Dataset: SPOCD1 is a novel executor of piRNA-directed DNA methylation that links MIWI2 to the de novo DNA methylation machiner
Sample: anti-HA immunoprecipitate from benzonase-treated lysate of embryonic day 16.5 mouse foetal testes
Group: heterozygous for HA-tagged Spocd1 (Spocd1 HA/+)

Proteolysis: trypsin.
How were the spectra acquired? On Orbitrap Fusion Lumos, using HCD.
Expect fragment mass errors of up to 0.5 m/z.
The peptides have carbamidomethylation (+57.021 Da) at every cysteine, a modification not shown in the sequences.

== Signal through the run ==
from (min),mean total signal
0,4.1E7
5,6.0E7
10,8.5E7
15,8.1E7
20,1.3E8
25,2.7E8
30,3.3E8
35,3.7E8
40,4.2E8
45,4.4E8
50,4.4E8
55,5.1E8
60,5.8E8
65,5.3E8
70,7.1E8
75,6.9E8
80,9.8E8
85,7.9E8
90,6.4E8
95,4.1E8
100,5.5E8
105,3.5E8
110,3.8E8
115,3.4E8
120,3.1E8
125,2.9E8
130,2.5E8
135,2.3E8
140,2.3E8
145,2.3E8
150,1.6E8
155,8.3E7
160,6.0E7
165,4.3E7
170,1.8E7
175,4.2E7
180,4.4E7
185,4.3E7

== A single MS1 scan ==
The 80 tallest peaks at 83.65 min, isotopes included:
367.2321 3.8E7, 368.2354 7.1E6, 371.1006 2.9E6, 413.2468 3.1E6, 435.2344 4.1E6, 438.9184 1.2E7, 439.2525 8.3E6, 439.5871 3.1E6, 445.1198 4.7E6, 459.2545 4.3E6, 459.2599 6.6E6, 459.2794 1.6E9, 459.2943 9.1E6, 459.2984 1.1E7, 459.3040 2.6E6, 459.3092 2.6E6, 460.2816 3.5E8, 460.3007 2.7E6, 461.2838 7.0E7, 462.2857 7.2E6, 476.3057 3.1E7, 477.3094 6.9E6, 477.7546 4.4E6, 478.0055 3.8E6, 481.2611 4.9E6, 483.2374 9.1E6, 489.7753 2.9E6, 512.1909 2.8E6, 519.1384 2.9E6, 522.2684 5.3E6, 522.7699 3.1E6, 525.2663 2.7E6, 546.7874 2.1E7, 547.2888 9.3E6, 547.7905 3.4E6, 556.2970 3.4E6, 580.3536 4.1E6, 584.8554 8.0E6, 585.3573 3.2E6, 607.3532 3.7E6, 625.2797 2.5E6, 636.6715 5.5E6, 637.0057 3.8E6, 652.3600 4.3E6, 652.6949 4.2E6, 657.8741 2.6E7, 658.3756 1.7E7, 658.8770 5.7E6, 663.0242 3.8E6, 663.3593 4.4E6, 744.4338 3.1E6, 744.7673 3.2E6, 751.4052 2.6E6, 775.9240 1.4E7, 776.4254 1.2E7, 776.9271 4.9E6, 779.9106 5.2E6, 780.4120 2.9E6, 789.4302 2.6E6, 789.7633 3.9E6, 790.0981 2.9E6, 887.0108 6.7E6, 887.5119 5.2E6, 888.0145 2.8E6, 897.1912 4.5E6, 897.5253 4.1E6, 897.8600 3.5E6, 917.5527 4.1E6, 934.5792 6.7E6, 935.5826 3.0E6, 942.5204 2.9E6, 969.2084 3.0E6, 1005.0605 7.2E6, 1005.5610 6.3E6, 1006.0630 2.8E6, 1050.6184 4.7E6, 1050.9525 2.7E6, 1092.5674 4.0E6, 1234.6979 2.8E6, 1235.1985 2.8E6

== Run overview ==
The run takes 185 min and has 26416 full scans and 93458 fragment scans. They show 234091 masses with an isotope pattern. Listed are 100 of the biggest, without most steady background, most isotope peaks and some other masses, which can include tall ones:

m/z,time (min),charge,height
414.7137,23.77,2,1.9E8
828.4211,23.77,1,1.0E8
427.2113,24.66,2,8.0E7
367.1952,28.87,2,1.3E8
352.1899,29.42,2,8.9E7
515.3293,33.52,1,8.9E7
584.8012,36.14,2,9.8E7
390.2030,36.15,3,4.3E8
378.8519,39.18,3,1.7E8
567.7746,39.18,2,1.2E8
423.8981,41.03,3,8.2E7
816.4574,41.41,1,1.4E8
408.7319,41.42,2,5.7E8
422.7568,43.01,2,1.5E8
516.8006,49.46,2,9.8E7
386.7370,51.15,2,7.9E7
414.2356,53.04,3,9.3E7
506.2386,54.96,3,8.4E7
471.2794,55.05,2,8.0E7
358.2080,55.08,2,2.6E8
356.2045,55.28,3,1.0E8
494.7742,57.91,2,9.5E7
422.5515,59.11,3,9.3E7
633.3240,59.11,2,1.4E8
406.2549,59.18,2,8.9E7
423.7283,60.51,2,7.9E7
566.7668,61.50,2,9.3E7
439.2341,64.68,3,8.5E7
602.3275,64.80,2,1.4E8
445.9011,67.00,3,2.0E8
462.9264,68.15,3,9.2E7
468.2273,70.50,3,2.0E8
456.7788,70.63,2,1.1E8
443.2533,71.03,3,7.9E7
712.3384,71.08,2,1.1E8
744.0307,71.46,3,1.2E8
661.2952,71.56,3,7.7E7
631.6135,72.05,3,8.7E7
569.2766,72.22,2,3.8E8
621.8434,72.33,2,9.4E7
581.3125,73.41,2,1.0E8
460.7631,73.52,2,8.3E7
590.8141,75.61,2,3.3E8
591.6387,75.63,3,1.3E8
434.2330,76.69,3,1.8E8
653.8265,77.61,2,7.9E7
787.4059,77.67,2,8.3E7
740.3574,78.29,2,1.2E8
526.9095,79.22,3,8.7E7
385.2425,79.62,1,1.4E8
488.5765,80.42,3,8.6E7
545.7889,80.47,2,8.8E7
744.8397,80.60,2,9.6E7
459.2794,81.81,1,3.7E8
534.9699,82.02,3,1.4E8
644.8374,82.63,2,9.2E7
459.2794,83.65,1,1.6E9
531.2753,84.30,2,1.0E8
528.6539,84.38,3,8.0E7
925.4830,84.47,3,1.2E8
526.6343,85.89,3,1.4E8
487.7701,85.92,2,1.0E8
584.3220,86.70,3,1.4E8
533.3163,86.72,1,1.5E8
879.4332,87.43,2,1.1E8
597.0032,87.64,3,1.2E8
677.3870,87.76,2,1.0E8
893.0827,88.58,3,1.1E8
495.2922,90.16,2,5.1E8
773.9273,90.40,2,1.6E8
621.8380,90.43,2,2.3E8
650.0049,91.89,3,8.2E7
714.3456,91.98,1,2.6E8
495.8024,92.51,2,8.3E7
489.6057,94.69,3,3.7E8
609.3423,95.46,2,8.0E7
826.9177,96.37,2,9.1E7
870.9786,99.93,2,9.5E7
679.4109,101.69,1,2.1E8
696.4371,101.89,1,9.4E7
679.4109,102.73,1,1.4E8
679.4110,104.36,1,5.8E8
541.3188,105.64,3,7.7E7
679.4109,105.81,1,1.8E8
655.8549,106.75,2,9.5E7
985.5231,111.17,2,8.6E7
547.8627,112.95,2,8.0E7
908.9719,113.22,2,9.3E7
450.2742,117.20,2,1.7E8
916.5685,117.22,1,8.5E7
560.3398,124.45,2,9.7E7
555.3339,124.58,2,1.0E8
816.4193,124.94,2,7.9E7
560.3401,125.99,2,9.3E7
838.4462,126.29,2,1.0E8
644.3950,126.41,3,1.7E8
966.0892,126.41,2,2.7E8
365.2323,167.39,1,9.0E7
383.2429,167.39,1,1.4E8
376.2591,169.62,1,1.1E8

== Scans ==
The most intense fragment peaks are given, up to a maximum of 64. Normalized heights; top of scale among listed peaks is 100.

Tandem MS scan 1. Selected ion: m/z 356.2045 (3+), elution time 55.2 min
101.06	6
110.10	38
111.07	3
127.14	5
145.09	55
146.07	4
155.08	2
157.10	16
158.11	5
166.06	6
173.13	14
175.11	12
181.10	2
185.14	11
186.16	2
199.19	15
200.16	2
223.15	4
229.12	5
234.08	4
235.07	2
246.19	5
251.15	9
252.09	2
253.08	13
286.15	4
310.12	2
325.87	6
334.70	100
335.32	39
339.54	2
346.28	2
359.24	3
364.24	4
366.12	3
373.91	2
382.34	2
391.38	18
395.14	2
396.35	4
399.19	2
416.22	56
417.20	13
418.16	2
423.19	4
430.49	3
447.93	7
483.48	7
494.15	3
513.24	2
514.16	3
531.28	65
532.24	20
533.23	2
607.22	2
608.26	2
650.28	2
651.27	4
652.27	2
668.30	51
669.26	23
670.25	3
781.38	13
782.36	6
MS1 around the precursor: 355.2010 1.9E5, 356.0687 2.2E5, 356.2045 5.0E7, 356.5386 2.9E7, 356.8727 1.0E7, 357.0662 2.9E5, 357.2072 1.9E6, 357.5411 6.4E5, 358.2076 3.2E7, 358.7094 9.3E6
Possible identities:
1. TALIHDGLAR (confident)
Fragment assignments: 334.70: y6(2+), 531.28: y5, 416.22: y4, 145.09: a2, 668.30: y6, 110.10: imm. H, 669.26: y6 iso1, 532.24: y5 iso1, 391.38: y7(2+), 157.10: y1-18, 173.13: b2, 781.38: y7, 417.20: y4 iso1, 175.11: y1, 447.93: y8(2+), 483.48: y9(2+), 782.36: y7 iso1, 246.19: y2, 229.12: y2-17, 286.15: b3, 359.24: y3, 155.08: b2-18, 513.24: y5-18

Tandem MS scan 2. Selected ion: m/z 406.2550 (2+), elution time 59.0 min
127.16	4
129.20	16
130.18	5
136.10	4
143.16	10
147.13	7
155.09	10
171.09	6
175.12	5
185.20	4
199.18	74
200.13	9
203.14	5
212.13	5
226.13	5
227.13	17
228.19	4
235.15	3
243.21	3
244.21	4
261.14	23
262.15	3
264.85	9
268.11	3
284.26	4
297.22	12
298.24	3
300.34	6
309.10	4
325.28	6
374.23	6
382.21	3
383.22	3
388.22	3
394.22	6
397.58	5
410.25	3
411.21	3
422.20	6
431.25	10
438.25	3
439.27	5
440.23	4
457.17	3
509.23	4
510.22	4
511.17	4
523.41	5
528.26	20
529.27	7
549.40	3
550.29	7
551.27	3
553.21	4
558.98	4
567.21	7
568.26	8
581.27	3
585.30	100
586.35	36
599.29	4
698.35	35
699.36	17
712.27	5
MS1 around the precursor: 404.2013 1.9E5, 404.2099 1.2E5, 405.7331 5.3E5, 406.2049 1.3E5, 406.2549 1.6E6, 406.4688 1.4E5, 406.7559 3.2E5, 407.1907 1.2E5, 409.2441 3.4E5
Possible identities:
1. ILGPGLNK (confident)
Fragment assignments: 585.30: y6, 199.18: a2, 586.35: y6 iso1, 698.35: y7, 261.14: y2, 528.26: y5, 227.13: b2, 699.36: y7 iso1, 431.25: y4, 264.85: y5(2+), 568.26: y6-17, 529.27: y5 iso1, 147.13: y1, 374.23: y3, 284.26: b3, 438.25: b5

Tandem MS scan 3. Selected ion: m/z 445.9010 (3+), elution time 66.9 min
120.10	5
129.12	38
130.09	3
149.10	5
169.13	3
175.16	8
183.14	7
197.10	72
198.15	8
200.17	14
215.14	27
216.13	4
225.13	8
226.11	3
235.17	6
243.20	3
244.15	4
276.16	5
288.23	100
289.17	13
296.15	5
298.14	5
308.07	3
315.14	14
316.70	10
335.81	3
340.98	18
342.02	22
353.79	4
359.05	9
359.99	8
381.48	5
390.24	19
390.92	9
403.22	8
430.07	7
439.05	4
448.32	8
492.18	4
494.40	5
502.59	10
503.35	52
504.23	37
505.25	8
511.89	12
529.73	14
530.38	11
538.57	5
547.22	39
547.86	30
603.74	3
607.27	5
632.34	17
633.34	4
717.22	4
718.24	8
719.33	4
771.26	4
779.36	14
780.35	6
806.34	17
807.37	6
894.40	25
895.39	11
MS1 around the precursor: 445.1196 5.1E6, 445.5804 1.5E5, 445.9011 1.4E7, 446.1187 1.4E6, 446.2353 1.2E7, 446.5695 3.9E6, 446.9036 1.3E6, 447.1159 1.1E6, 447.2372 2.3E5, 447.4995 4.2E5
Possible identities:
1. EIAQDFKTDLR (confident)
Fragment assignments: 288.23: y2, 547.22: y9(2+), 504.23: y4, 215.14: a2, 894.40: y7, 390.24: y6(2+), 632.34: y5, 779.36: y6, 511.89: y8(2+), 895.39: y7 iso1, 316.70: y5(2+), 505.25: y4 iso1, 225.13: b2-18, 175.16: y1, 403.22: y3, 780.35: y6 iso1, 296.15: b3-18, 120.10: imm. F, 633.34: y5 iso1, 243.20: b2, 603.74: y10(2+)

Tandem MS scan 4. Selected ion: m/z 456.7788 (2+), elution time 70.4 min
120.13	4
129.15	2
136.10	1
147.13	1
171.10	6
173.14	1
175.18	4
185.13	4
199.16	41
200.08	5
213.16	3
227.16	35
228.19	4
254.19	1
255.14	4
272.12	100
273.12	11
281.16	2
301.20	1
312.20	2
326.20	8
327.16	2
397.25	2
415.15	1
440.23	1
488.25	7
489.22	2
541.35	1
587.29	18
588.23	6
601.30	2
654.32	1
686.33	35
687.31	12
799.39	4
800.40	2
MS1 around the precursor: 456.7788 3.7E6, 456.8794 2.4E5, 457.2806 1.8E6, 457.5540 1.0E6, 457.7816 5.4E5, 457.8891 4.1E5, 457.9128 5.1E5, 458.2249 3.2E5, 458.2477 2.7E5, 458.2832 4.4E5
Possible identities:
1. LLVVTDPR (confident)
Fragment assignments: 272.12: y2, 199.16: a2, 686.33: y6, 227.16: b2, 587.29: y5, 687.31: y6 iso1, 326.20: b3, 488.25: y4, 588.23: y5 iso1, 175.18: y1, 255.14: y2-17, 799.39: y7, 800.40: y7 iso1, 489.22: y4 iso1

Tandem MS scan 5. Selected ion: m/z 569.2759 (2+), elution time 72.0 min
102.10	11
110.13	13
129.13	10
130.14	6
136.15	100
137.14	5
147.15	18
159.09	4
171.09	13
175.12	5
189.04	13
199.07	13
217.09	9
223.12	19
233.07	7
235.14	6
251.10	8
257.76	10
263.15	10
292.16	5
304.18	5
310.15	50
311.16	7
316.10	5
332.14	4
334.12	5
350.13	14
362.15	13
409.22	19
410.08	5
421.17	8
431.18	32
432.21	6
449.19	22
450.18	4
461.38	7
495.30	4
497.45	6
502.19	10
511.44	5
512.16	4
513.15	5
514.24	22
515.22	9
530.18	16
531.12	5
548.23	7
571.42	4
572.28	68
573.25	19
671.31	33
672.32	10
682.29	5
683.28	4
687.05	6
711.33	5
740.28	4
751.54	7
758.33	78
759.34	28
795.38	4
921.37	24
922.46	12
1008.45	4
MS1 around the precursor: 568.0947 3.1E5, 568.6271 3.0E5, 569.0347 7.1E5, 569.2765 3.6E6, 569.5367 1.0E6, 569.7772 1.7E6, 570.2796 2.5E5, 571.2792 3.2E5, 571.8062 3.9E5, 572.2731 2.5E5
Possible identities:
1. ESYSVYVYK (confident)
Fragment assignments: 136.15: imm. Y, 758.33: y6, 572.28: y4, 310.15: y2, 671.31: y5, 759.34: y6 iso1, 921.37: y7, 449.19: b4-18, 409.22: y3, 573.25: y4 iso1, 147.15: y1, 362.15: b3-18, 199.07: b2-18, 189.04: a2, 922.46: y7 iso1, 102.10: a1, 129.13: y1-18, 672.32: y5 iso1, 217.09: b2, 548.23: b5-18, 461.38: y7(2+), 711.33: b6-18, 410.08: y3 iso1, 292.16: y2-18, 1008.45: y8, 740.28: y6-18, 450.18: b4-18 iso1

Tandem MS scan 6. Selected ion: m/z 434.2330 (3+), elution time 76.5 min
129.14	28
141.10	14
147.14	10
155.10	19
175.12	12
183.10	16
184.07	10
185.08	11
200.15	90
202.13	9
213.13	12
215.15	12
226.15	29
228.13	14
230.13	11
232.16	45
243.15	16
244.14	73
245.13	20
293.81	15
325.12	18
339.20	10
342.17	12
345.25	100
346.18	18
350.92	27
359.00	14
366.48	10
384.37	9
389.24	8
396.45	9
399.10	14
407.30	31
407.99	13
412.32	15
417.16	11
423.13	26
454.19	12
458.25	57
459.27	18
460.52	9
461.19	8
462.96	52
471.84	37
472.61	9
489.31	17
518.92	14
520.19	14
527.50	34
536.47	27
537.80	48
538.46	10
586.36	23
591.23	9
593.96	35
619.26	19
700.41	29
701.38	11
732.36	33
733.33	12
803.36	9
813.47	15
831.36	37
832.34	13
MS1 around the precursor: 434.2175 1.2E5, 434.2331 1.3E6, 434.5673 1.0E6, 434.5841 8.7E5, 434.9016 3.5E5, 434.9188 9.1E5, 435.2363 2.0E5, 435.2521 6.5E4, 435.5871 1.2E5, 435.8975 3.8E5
Possible identities:
1. NDEELNKLLGR (confident)
Fragment assignments: 345.25: y3, 458.25: y4, 232.16: y2, 471.84: y8(2+), 593.96: y10(2+), 407.30: y7(2+), 700.41: y6, 350.92: y6(2+), 536.47: y9(2+), 586.36: y5, 459.27: y4 iso1, 293.81: y5(2+), 813.47: y7, 359.00: b3, 175.12: y1, 230.13: b2, 701.38: y6 iso1

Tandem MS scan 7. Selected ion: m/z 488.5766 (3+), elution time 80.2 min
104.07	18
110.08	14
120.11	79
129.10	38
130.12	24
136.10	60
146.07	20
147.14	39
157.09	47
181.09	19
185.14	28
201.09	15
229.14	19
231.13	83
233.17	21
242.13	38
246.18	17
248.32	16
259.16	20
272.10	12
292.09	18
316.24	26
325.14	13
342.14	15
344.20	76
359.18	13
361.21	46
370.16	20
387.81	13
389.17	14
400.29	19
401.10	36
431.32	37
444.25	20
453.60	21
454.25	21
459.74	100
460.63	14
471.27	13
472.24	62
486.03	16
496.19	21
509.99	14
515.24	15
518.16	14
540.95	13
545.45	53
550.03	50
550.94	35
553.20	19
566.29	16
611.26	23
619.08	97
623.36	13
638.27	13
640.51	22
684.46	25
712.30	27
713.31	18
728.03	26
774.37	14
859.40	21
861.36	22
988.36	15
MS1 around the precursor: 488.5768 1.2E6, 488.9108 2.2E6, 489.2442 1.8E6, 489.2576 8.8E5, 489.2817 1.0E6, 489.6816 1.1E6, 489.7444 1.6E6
Possible identities:
1. SPYQEFTDHLVK (confident)
Fragment assignments: 459.74: y11(3+), 120.11: imm. F, 136.10: imm. Y, 157.09: a2, 147.14: y1, 129.10: y1-18, 185.14: b2, 712.30: y6, 611.26: y5, 640.51: y10(2+), 496.19: y4, 859.40: y7, 553.20: b9(2+), 229.14: y2-17, 246.18: y2, 342.14: y3-17, 988.36: y8, 110.08: imm. H, 359.18: y3

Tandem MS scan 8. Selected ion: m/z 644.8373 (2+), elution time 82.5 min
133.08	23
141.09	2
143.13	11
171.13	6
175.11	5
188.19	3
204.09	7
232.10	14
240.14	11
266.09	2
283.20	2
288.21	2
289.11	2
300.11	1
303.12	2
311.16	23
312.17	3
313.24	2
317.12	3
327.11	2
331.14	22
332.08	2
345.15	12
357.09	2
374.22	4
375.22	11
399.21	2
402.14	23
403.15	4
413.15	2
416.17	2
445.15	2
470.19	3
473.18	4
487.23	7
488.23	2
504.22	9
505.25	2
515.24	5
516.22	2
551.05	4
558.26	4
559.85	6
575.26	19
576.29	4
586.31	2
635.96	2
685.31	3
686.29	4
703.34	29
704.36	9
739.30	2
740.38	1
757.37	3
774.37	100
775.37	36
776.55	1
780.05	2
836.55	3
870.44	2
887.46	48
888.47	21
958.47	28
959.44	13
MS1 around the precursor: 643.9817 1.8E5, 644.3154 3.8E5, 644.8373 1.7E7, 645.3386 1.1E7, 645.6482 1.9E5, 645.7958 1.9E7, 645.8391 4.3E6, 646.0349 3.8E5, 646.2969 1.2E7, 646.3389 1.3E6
Possible identities:
1. GLCAIAQAESLR (confident)
Fragment assignments: 774.37: y7, 887.46: y8, 775.37: y7 iso1, 703.34: y6, 958.47: y9, 402.14: b4, 331.14: b3, 888.47: y8 iso1, 575.26: y5, 959.44: y9 iso1, 143.13: a2, 375.22: y3, 504.22: y4, 704.36: y6 iso1, 171.13: b2, 559.85: y10(2+), 175.11: y1, 515.24: b5, 576.29: y5 iso1, 374.22: a4, 403.15: b4 iso1, 685.31: y6-18, 303.12: a3, 586.31: b6, 288.21: y2, 635.96: parent-18(2+), 505.25: y4 iso1, 516.22: b5 iso1

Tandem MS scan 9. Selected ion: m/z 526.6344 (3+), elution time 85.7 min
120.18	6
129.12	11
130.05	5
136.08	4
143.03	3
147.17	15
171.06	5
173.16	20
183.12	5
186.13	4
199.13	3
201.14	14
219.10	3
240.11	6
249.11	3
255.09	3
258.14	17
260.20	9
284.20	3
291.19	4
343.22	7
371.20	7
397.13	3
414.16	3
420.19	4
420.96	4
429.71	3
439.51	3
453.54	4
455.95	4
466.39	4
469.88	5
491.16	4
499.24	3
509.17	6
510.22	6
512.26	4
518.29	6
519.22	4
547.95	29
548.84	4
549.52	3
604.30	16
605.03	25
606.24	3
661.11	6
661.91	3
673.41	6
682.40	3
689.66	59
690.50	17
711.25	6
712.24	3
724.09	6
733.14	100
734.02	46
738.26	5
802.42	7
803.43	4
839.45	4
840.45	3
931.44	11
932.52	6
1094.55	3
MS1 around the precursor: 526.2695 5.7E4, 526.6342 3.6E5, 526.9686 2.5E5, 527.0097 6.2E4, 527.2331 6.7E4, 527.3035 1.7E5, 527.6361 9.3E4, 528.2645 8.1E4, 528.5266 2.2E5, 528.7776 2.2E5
Possible identities:
1. ISGLIYEETRGVLK (confident)
Fragment assignments: 733.14: y13(2+), 689.66: y12(2+), 547.95: y9(2+), 173.16: a2, 258.14: b3, 604.30: y10(2+), 147.17: y1, 201.14: b2, 129.12: y1-18, 931.44: y8, 260.20: y2, 371.20: b4, 343.22: a4, 802.42: y7, 661.11: y11(2+), 240.11: b3-18, 673.41: y6, 932.52: y8 iso1, 183.12: b2-18, 803.43: y7 iso1, 136.08: imm. Y, 1094.55: y9

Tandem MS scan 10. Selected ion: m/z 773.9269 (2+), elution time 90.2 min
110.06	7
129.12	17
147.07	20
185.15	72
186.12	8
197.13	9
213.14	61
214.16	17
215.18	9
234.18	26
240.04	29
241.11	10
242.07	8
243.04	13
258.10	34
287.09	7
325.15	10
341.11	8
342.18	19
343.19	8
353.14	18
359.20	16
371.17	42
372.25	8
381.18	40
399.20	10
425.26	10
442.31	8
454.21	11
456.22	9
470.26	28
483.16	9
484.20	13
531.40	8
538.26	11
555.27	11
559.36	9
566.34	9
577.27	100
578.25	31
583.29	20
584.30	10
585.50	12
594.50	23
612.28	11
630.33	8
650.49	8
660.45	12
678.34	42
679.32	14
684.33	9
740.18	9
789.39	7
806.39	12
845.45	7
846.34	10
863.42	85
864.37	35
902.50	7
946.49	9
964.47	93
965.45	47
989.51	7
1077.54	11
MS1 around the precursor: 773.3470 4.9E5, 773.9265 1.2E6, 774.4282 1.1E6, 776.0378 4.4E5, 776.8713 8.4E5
Possible identities:
1. VLEQLTGQTPVFSK (confident)
Fragment assignments: 577.27: y5, 964.47: y9, 863.42: y8, 185.15: a2, 213.14: b2, 965.45: y9 iso1, 678.34: y6, 381.18: y3, 864.37: y8 iso1, 578.25: y5 iso1, 470.26: b4, 234.18: y2, 147.07: y1, 583.29: b5, 342.18: b3, 129.12: y1-18, 679.32: y6 iso1, 806.39: y7, 1077.54: y10, 555.27: a5, 559.36: y5-18, 684.33: b6, 946.49: y9-18, 566.34: b5-17, 442.31: a4, 789.39: y7-17, 845.45: y8-18

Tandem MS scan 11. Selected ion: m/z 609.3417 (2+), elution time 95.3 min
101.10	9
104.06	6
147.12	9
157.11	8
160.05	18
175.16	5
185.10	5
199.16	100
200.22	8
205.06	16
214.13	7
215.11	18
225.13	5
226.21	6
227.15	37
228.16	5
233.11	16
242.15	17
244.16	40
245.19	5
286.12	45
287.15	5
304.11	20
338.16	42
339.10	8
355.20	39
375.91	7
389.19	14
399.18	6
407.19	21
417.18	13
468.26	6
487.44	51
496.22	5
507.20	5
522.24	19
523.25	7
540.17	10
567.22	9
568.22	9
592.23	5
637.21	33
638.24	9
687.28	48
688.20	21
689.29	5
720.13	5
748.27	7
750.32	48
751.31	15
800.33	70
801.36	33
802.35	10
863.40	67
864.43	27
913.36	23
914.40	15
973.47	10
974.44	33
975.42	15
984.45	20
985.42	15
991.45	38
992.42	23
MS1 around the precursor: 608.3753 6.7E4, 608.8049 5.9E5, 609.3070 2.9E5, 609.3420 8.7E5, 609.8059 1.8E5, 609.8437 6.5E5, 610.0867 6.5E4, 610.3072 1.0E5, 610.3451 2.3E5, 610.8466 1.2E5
Possible identities:
1. IIQLLDDYPK (confident)
Fragment assignments: 199.16: a2, 863.40: y7, 750.32: y6, 338.16: b3-17, 244.16: y2, 355.20: b3, 991.45: y8, 227.15: b2, 637.21: y5, 974.44: b8, 864.43: y7 iso1, 992.42: y8 iso1, 407.19: y3, 522.24: y4, 751.31: y6 iso1, 975.42: b8 iso1, 389.19: y3-18, 973.47: y8-18, 638.24: y5 iso1, 147.12: y1, 523.25: y4 iso1, 375.91: y6(2+), 468.26: b4, 226.21: y2-18, 496.22: y8(2+)

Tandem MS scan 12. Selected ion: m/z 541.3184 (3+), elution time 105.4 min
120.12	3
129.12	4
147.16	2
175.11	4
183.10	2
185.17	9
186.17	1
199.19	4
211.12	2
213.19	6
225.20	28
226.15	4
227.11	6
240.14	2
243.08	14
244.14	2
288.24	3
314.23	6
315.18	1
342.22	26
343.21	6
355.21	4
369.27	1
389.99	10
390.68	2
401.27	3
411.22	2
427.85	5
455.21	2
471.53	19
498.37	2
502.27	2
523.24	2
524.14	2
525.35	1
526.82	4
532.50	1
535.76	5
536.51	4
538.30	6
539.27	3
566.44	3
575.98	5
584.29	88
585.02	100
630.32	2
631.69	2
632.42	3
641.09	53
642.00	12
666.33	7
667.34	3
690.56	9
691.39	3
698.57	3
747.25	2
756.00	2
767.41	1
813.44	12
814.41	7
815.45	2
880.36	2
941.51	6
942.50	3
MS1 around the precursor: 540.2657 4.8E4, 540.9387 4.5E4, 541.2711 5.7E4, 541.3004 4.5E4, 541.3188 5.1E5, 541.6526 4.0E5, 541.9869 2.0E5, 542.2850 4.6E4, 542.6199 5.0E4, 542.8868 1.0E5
Possible identities:
1. (+42.01)-SLVIPEKFQHILR (confident)
Fragment assignments: 584.29: y9(2+), 641.09: y10(2+), 225.20: b2-18, 342.22: b3, 471.53: y7(2+), 243.08: b2, 813.44: y6, 389.99: y9(3+), 690.56: y11(2+), 814.41: y6 iso1, 666.33: y5, 538.30: y4, 941.51: y7, 314.23: a3, 535.76: y8(2+), 175.11: y1, 401.27: y3, 942.50: y7 iso1, 120.12: imm. F, 288.24: y2, 539.27: y4 iso1, 667.34: y5 iso1, 455.21: b4

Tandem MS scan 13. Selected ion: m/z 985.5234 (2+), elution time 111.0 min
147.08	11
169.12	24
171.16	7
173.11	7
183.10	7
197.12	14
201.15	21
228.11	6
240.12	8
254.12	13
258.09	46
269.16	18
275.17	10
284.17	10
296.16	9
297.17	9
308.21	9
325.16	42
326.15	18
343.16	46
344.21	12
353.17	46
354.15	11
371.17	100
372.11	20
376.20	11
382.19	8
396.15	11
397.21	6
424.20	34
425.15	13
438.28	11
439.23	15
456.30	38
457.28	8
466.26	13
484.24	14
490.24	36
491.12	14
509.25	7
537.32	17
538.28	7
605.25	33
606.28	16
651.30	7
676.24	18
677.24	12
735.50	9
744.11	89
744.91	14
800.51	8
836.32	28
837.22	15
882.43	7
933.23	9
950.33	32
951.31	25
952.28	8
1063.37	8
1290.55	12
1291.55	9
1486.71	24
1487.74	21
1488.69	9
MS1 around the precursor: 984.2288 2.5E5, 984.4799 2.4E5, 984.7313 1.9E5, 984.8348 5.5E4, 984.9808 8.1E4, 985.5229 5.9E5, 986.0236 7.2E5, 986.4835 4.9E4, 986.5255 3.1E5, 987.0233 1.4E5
Possible identities:
1. ISLGLPVGAVINCADNTGAK (confident)
Fragment assignments: 371.17: b4, 744.11: y15(2+), 353.17: b4-18, 343.16: a4, 258.09: y3-17, 456.30: a5, 490.24: y5, 605.25: y6, 950.33: y9, 836.32: y8, 951.31: y9 iso1, 1486.71: y15, 201.15: b2, 1487.74: y15 iso1, 372.11: b4 iso1, 676.24: y7, 606.28: y6 iso1, 837.22: y8 iso1, 491.12: y5 iso1, 484.24: b5, 466.26: b5-18, 1290.55: y13, 147.08: y1, 354.15: b4-18 iso1, 376.20: y4, 275.17: y3, 296.16: b3-18, 1291.55: y13 iso1, 800.51: y16(2+), 1063.37: y10, 173.11: a2, 183.10: b2-18

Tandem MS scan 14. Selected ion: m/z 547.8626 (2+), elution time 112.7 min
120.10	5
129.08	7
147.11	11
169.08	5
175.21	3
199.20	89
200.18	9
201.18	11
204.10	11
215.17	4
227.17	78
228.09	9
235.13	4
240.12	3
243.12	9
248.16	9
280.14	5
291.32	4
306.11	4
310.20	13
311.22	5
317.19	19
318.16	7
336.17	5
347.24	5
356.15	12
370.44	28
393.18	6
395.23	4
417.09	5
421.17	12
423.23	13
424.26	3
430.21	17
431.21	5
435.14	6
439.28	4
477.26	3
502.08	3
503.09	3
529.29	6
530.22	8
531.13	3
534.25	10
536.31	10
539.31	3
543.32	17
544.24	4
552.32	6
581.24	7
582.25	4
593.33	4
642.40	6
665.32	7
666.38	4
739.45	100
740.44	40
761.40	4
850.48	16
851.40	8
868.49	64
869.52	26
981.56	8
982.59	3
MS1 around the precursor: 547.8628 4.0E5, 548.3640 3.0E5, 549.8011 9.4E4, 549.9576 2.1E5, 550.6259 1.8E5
Possible identities:
1. LLEPVLLLGK (confident)
Fragment assignments: 739.45: y7, 199.20: a2, 227.17: b2, 868.49: y8, 740.44: y7 iso1, 370.44: y7(2+), 869.52: y8 iso1, 317.19: y3, 430.21: y4, 543.32: y5, 850.48: y8-18, 356.15: b3, 147.11: y1, 204.10: y2, 534.25: b5-18, 981.56: y9, 665.32: b6, 129.08: y1-18, 552.32: b5, 642.40: y6, 435.14: b4-18, 431.21: y4 iso1, 666.38: b6 iso1, 544.24: y5 iso1, 982.59: y9 iso1

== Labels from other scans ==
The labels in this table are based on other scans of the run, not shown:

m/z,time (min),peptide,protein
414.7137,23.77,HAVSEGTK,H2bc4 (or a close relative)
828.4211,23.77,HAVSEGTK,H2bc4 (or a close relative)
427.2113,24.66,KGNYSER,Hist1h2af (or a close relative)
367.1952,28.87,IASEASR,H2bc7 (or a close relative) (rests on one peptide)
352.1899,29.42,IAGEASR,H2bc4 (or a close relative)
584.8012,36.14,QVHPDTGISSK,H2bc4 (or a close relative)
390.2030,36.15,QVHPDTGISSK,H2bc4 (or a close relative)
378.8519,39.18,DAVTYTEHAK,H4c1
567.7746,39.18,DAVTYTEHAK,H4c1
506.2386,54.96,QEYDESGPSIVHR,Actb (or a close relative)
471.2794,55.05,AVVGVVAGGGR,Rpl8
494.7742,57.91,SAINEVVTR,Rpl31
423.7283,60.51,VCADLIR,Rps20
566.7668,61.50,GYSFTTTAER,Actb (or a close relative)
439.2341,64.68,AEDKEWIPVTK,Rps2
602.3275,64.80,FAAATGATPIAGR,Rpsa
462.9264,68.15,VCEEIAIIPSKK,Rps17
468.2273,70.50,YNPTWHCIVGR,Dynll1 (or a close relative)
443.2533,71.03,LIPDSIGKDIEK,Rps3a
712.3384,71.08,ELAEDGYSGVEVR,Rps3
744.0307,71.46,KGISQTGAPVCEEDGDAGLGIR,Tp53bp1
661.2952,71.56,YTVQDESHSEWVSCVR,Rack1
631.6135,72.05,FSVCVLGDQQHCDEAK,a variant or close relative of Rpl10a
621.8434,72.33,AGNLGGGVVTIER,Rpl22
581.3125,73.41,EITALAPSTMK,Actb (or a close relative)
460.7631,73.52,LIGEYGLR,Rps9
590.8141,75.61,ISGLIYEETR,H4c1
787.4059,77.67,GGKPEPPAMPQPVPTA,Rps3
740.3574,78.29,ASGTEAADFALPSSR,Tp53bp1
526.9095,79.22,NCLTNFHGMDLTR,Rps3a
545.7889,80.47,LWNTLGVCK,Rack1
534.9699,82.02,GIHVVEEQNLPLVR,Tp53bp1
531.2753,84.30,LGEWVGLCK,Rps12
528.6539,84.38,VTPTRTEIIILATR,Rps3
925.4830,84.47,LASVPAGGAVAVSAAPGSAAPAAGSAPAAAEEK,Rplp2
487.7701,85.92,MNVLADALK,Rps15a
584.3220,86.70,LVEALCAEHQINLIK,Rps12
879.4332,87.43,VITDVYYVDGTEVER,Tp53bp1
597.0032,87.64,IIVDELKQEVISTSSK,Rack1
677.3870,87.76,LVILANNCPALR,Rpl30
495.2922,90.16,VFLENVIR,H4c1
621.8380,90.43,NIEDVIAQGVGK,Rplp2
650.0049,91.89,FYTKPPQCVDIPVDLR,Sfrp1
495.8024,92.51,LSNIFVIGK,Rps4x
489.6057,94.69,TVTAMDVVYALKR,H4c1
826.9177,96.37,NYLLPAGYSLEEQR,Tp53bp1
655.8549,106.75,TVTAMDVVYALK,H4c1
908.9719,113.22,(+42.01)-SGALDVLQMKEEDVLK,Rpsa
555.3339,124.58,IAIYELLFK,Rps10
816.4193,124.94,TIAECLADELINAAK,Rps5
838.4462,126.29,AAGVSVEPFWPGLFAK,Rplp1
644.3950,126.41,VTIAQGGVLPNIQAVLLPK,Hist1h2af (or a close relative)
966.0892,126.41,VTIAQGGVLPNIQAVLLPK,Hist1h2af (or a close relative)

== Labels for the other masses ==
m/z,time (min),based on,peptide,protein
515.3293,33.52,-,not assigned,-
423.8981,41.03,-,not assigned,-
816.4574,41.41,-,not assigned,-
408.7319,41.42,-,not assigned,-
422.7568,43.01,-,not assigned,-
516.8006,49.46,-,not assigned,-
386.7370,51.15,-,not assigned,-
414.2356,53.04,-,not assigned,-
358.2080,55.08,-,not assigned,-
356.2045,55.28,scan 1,TALIHDGLAR,Rps12
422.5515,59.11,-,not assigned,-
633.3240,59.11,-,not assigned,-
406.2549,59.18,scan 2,ILGPGLNK,Rpl10a
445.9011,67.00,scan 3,EIAQDFKTDLR,H3-3a (or a close relative)
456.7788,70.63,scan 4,LLVVTDPR,Rpsa
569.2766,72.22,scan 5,ESYSVYVYK,H2bc4 (or a close relative)
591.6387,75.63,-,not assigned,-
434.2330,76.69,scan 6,NDEELNKLLGR,Hist1h2af (or a close relative)
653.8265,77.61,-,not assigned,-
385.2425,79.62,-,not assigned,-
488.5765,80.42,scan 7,SPYQEFTDHLVK,Rps2
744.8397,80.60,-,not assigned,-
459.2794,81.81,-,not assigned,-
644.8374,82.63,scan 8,GLCAIAQAESLR,Rps3
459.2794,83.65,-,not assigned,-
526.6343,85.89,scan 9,ISGLIYEETRGVLK,H4c1
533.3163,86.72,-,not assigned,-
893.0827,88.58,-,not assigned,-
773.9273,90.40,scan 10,VLEQLTGQTPVFSK,Rpl11
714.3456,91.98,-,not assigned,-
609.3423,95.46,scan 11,IIQLLDDYPK,Rplp0
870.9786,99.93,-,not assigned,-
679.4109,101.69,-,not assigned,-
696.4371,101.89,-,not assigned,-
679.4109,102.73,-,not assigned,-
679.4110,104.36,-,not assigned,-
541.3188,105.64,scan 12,(+42.01)-SLVIPEKFQHILR,Rps18
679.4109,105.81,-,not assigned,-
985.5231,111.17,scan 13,ISLGLPVGAVINCADNTGAK,Rpl23
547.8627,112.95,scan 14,LLEPVLLLGK,Rps16
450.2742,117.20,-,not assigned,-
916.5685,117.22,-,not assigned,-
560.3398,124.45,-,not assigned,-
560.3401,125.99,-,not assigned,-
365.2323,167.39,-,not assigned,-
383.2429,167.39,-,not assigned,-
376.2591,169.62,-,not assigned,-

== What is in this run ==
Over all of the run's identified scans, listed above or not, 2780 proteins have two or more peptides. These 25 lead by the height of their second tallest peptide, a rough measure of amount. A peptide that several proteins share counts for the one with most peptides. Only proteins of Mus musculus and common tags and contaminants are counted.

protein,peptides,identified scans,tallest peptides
"Histone H4 (H4c1, P62806)",19,72,6.8E8 5.1E8 3.7E8
"Histone H2B type 1-C/E/G (H2bc4, Q6ZWY9) (or a close relative)",15,44,1.2E9 4.3E8 3.8E8
"Histone H2A type 1-F (Hist1h2af, Q8CGP5)",13,39,1.1E9 2.6E8 1.8E8
"Histone H3.3 (H3-3a, P84244) (or a close relative)",12,16,3.5E8 2.0E8 1.3E7
"Actin, cytoplasmic 1 (Actb, P60710)",39,119,1.9E8 1.6E8 1.3E8
"TP53-binding protein 1 (Tp53bp1, P70399)",158,366,1.4E8 1.2E8 1.2E8
"Large ribosomal subunit protein P2 (Rplp2, P99027)",17,32,2.3E8 1.2E8 3.6E7
"Elongation factor 1-alpha 1 (Eef1a1, P10126)",33,92,2.6E8 1.1E8 6.7E7
"Small ribosomal subunit protein uS2 (Rpsa, P14206)",18,37,1.4E8 1.1E8 9.3E7
"Small ribosomal subunit protein eS12 (Rps12, P63323)",17,47,1.4E8 1.0E8 1.0E8
"Large ribosomal subunit protein eL30 (Rpl30, P62889)",10,27,1.7E8 1.0E8 4.0E7
"Small ribosomal subunit protein uS3 (Rps3, P62908)",32,57,1.1E8 9.2E7 8.3E7
"Small ribosomal subunit protein RACK1 (Rack1, P68040)",25,54,1.2E8 8.9E7 8.8E7
"Large ribosomal subunit protein uL1 (Rpl10a, P53026)",17,32,8.9E7 8.7E7 4.3E7
"Small ribosomal subunit protein eS1 (Rps3a, P97351)",39,74,8.7E7 8.6E7 7.9E7
"Small ribosomal subunit protein uS5 (Rps2, P25444)",19,37,8.6E7 8.5E7 7.4E7
"Small ribosomal subunit protein uS10 (Rps20, P60867)",15,24,1.6E8 7.9E7 4.8E7
"Large ribosomal subunit protein uL10 (Rplp0, P14869)",23,36,8.0E7 7.6E7 6.4E7
"Small ribosomal subunit protein eS25 (Rps25, P62852)",14,16,7.6E7 7.6E7 5.3E7
"Small ribosomal subunit protein uS7 (Rps5, P97461)",18,41,7.9E7 7.5E7 6.0E7
"Small ribosomal subunit protein eS19 (Rps19, Q9CZX8)",19,41,7.4E7 7.1E7 6.5E7
"Large ribosomal subunit protein uL14 (Rpl23, P62830)",16,32,8.6E7 7.1E7 6.8E7
"Large ribosomal subunit protein uL11 (Rpl12, P35979)",12,26,8.6E7 7.1E7 6.2E7
"Small ribosomal subunit protein uS15 (Rps13, P62301)",21,32,9.9E7 7.0E7 5.3E7
"Small ribosomal subunit protein uS13 (Rps18, P62270)",23,39,7.7E7 5.9E7 5.6E7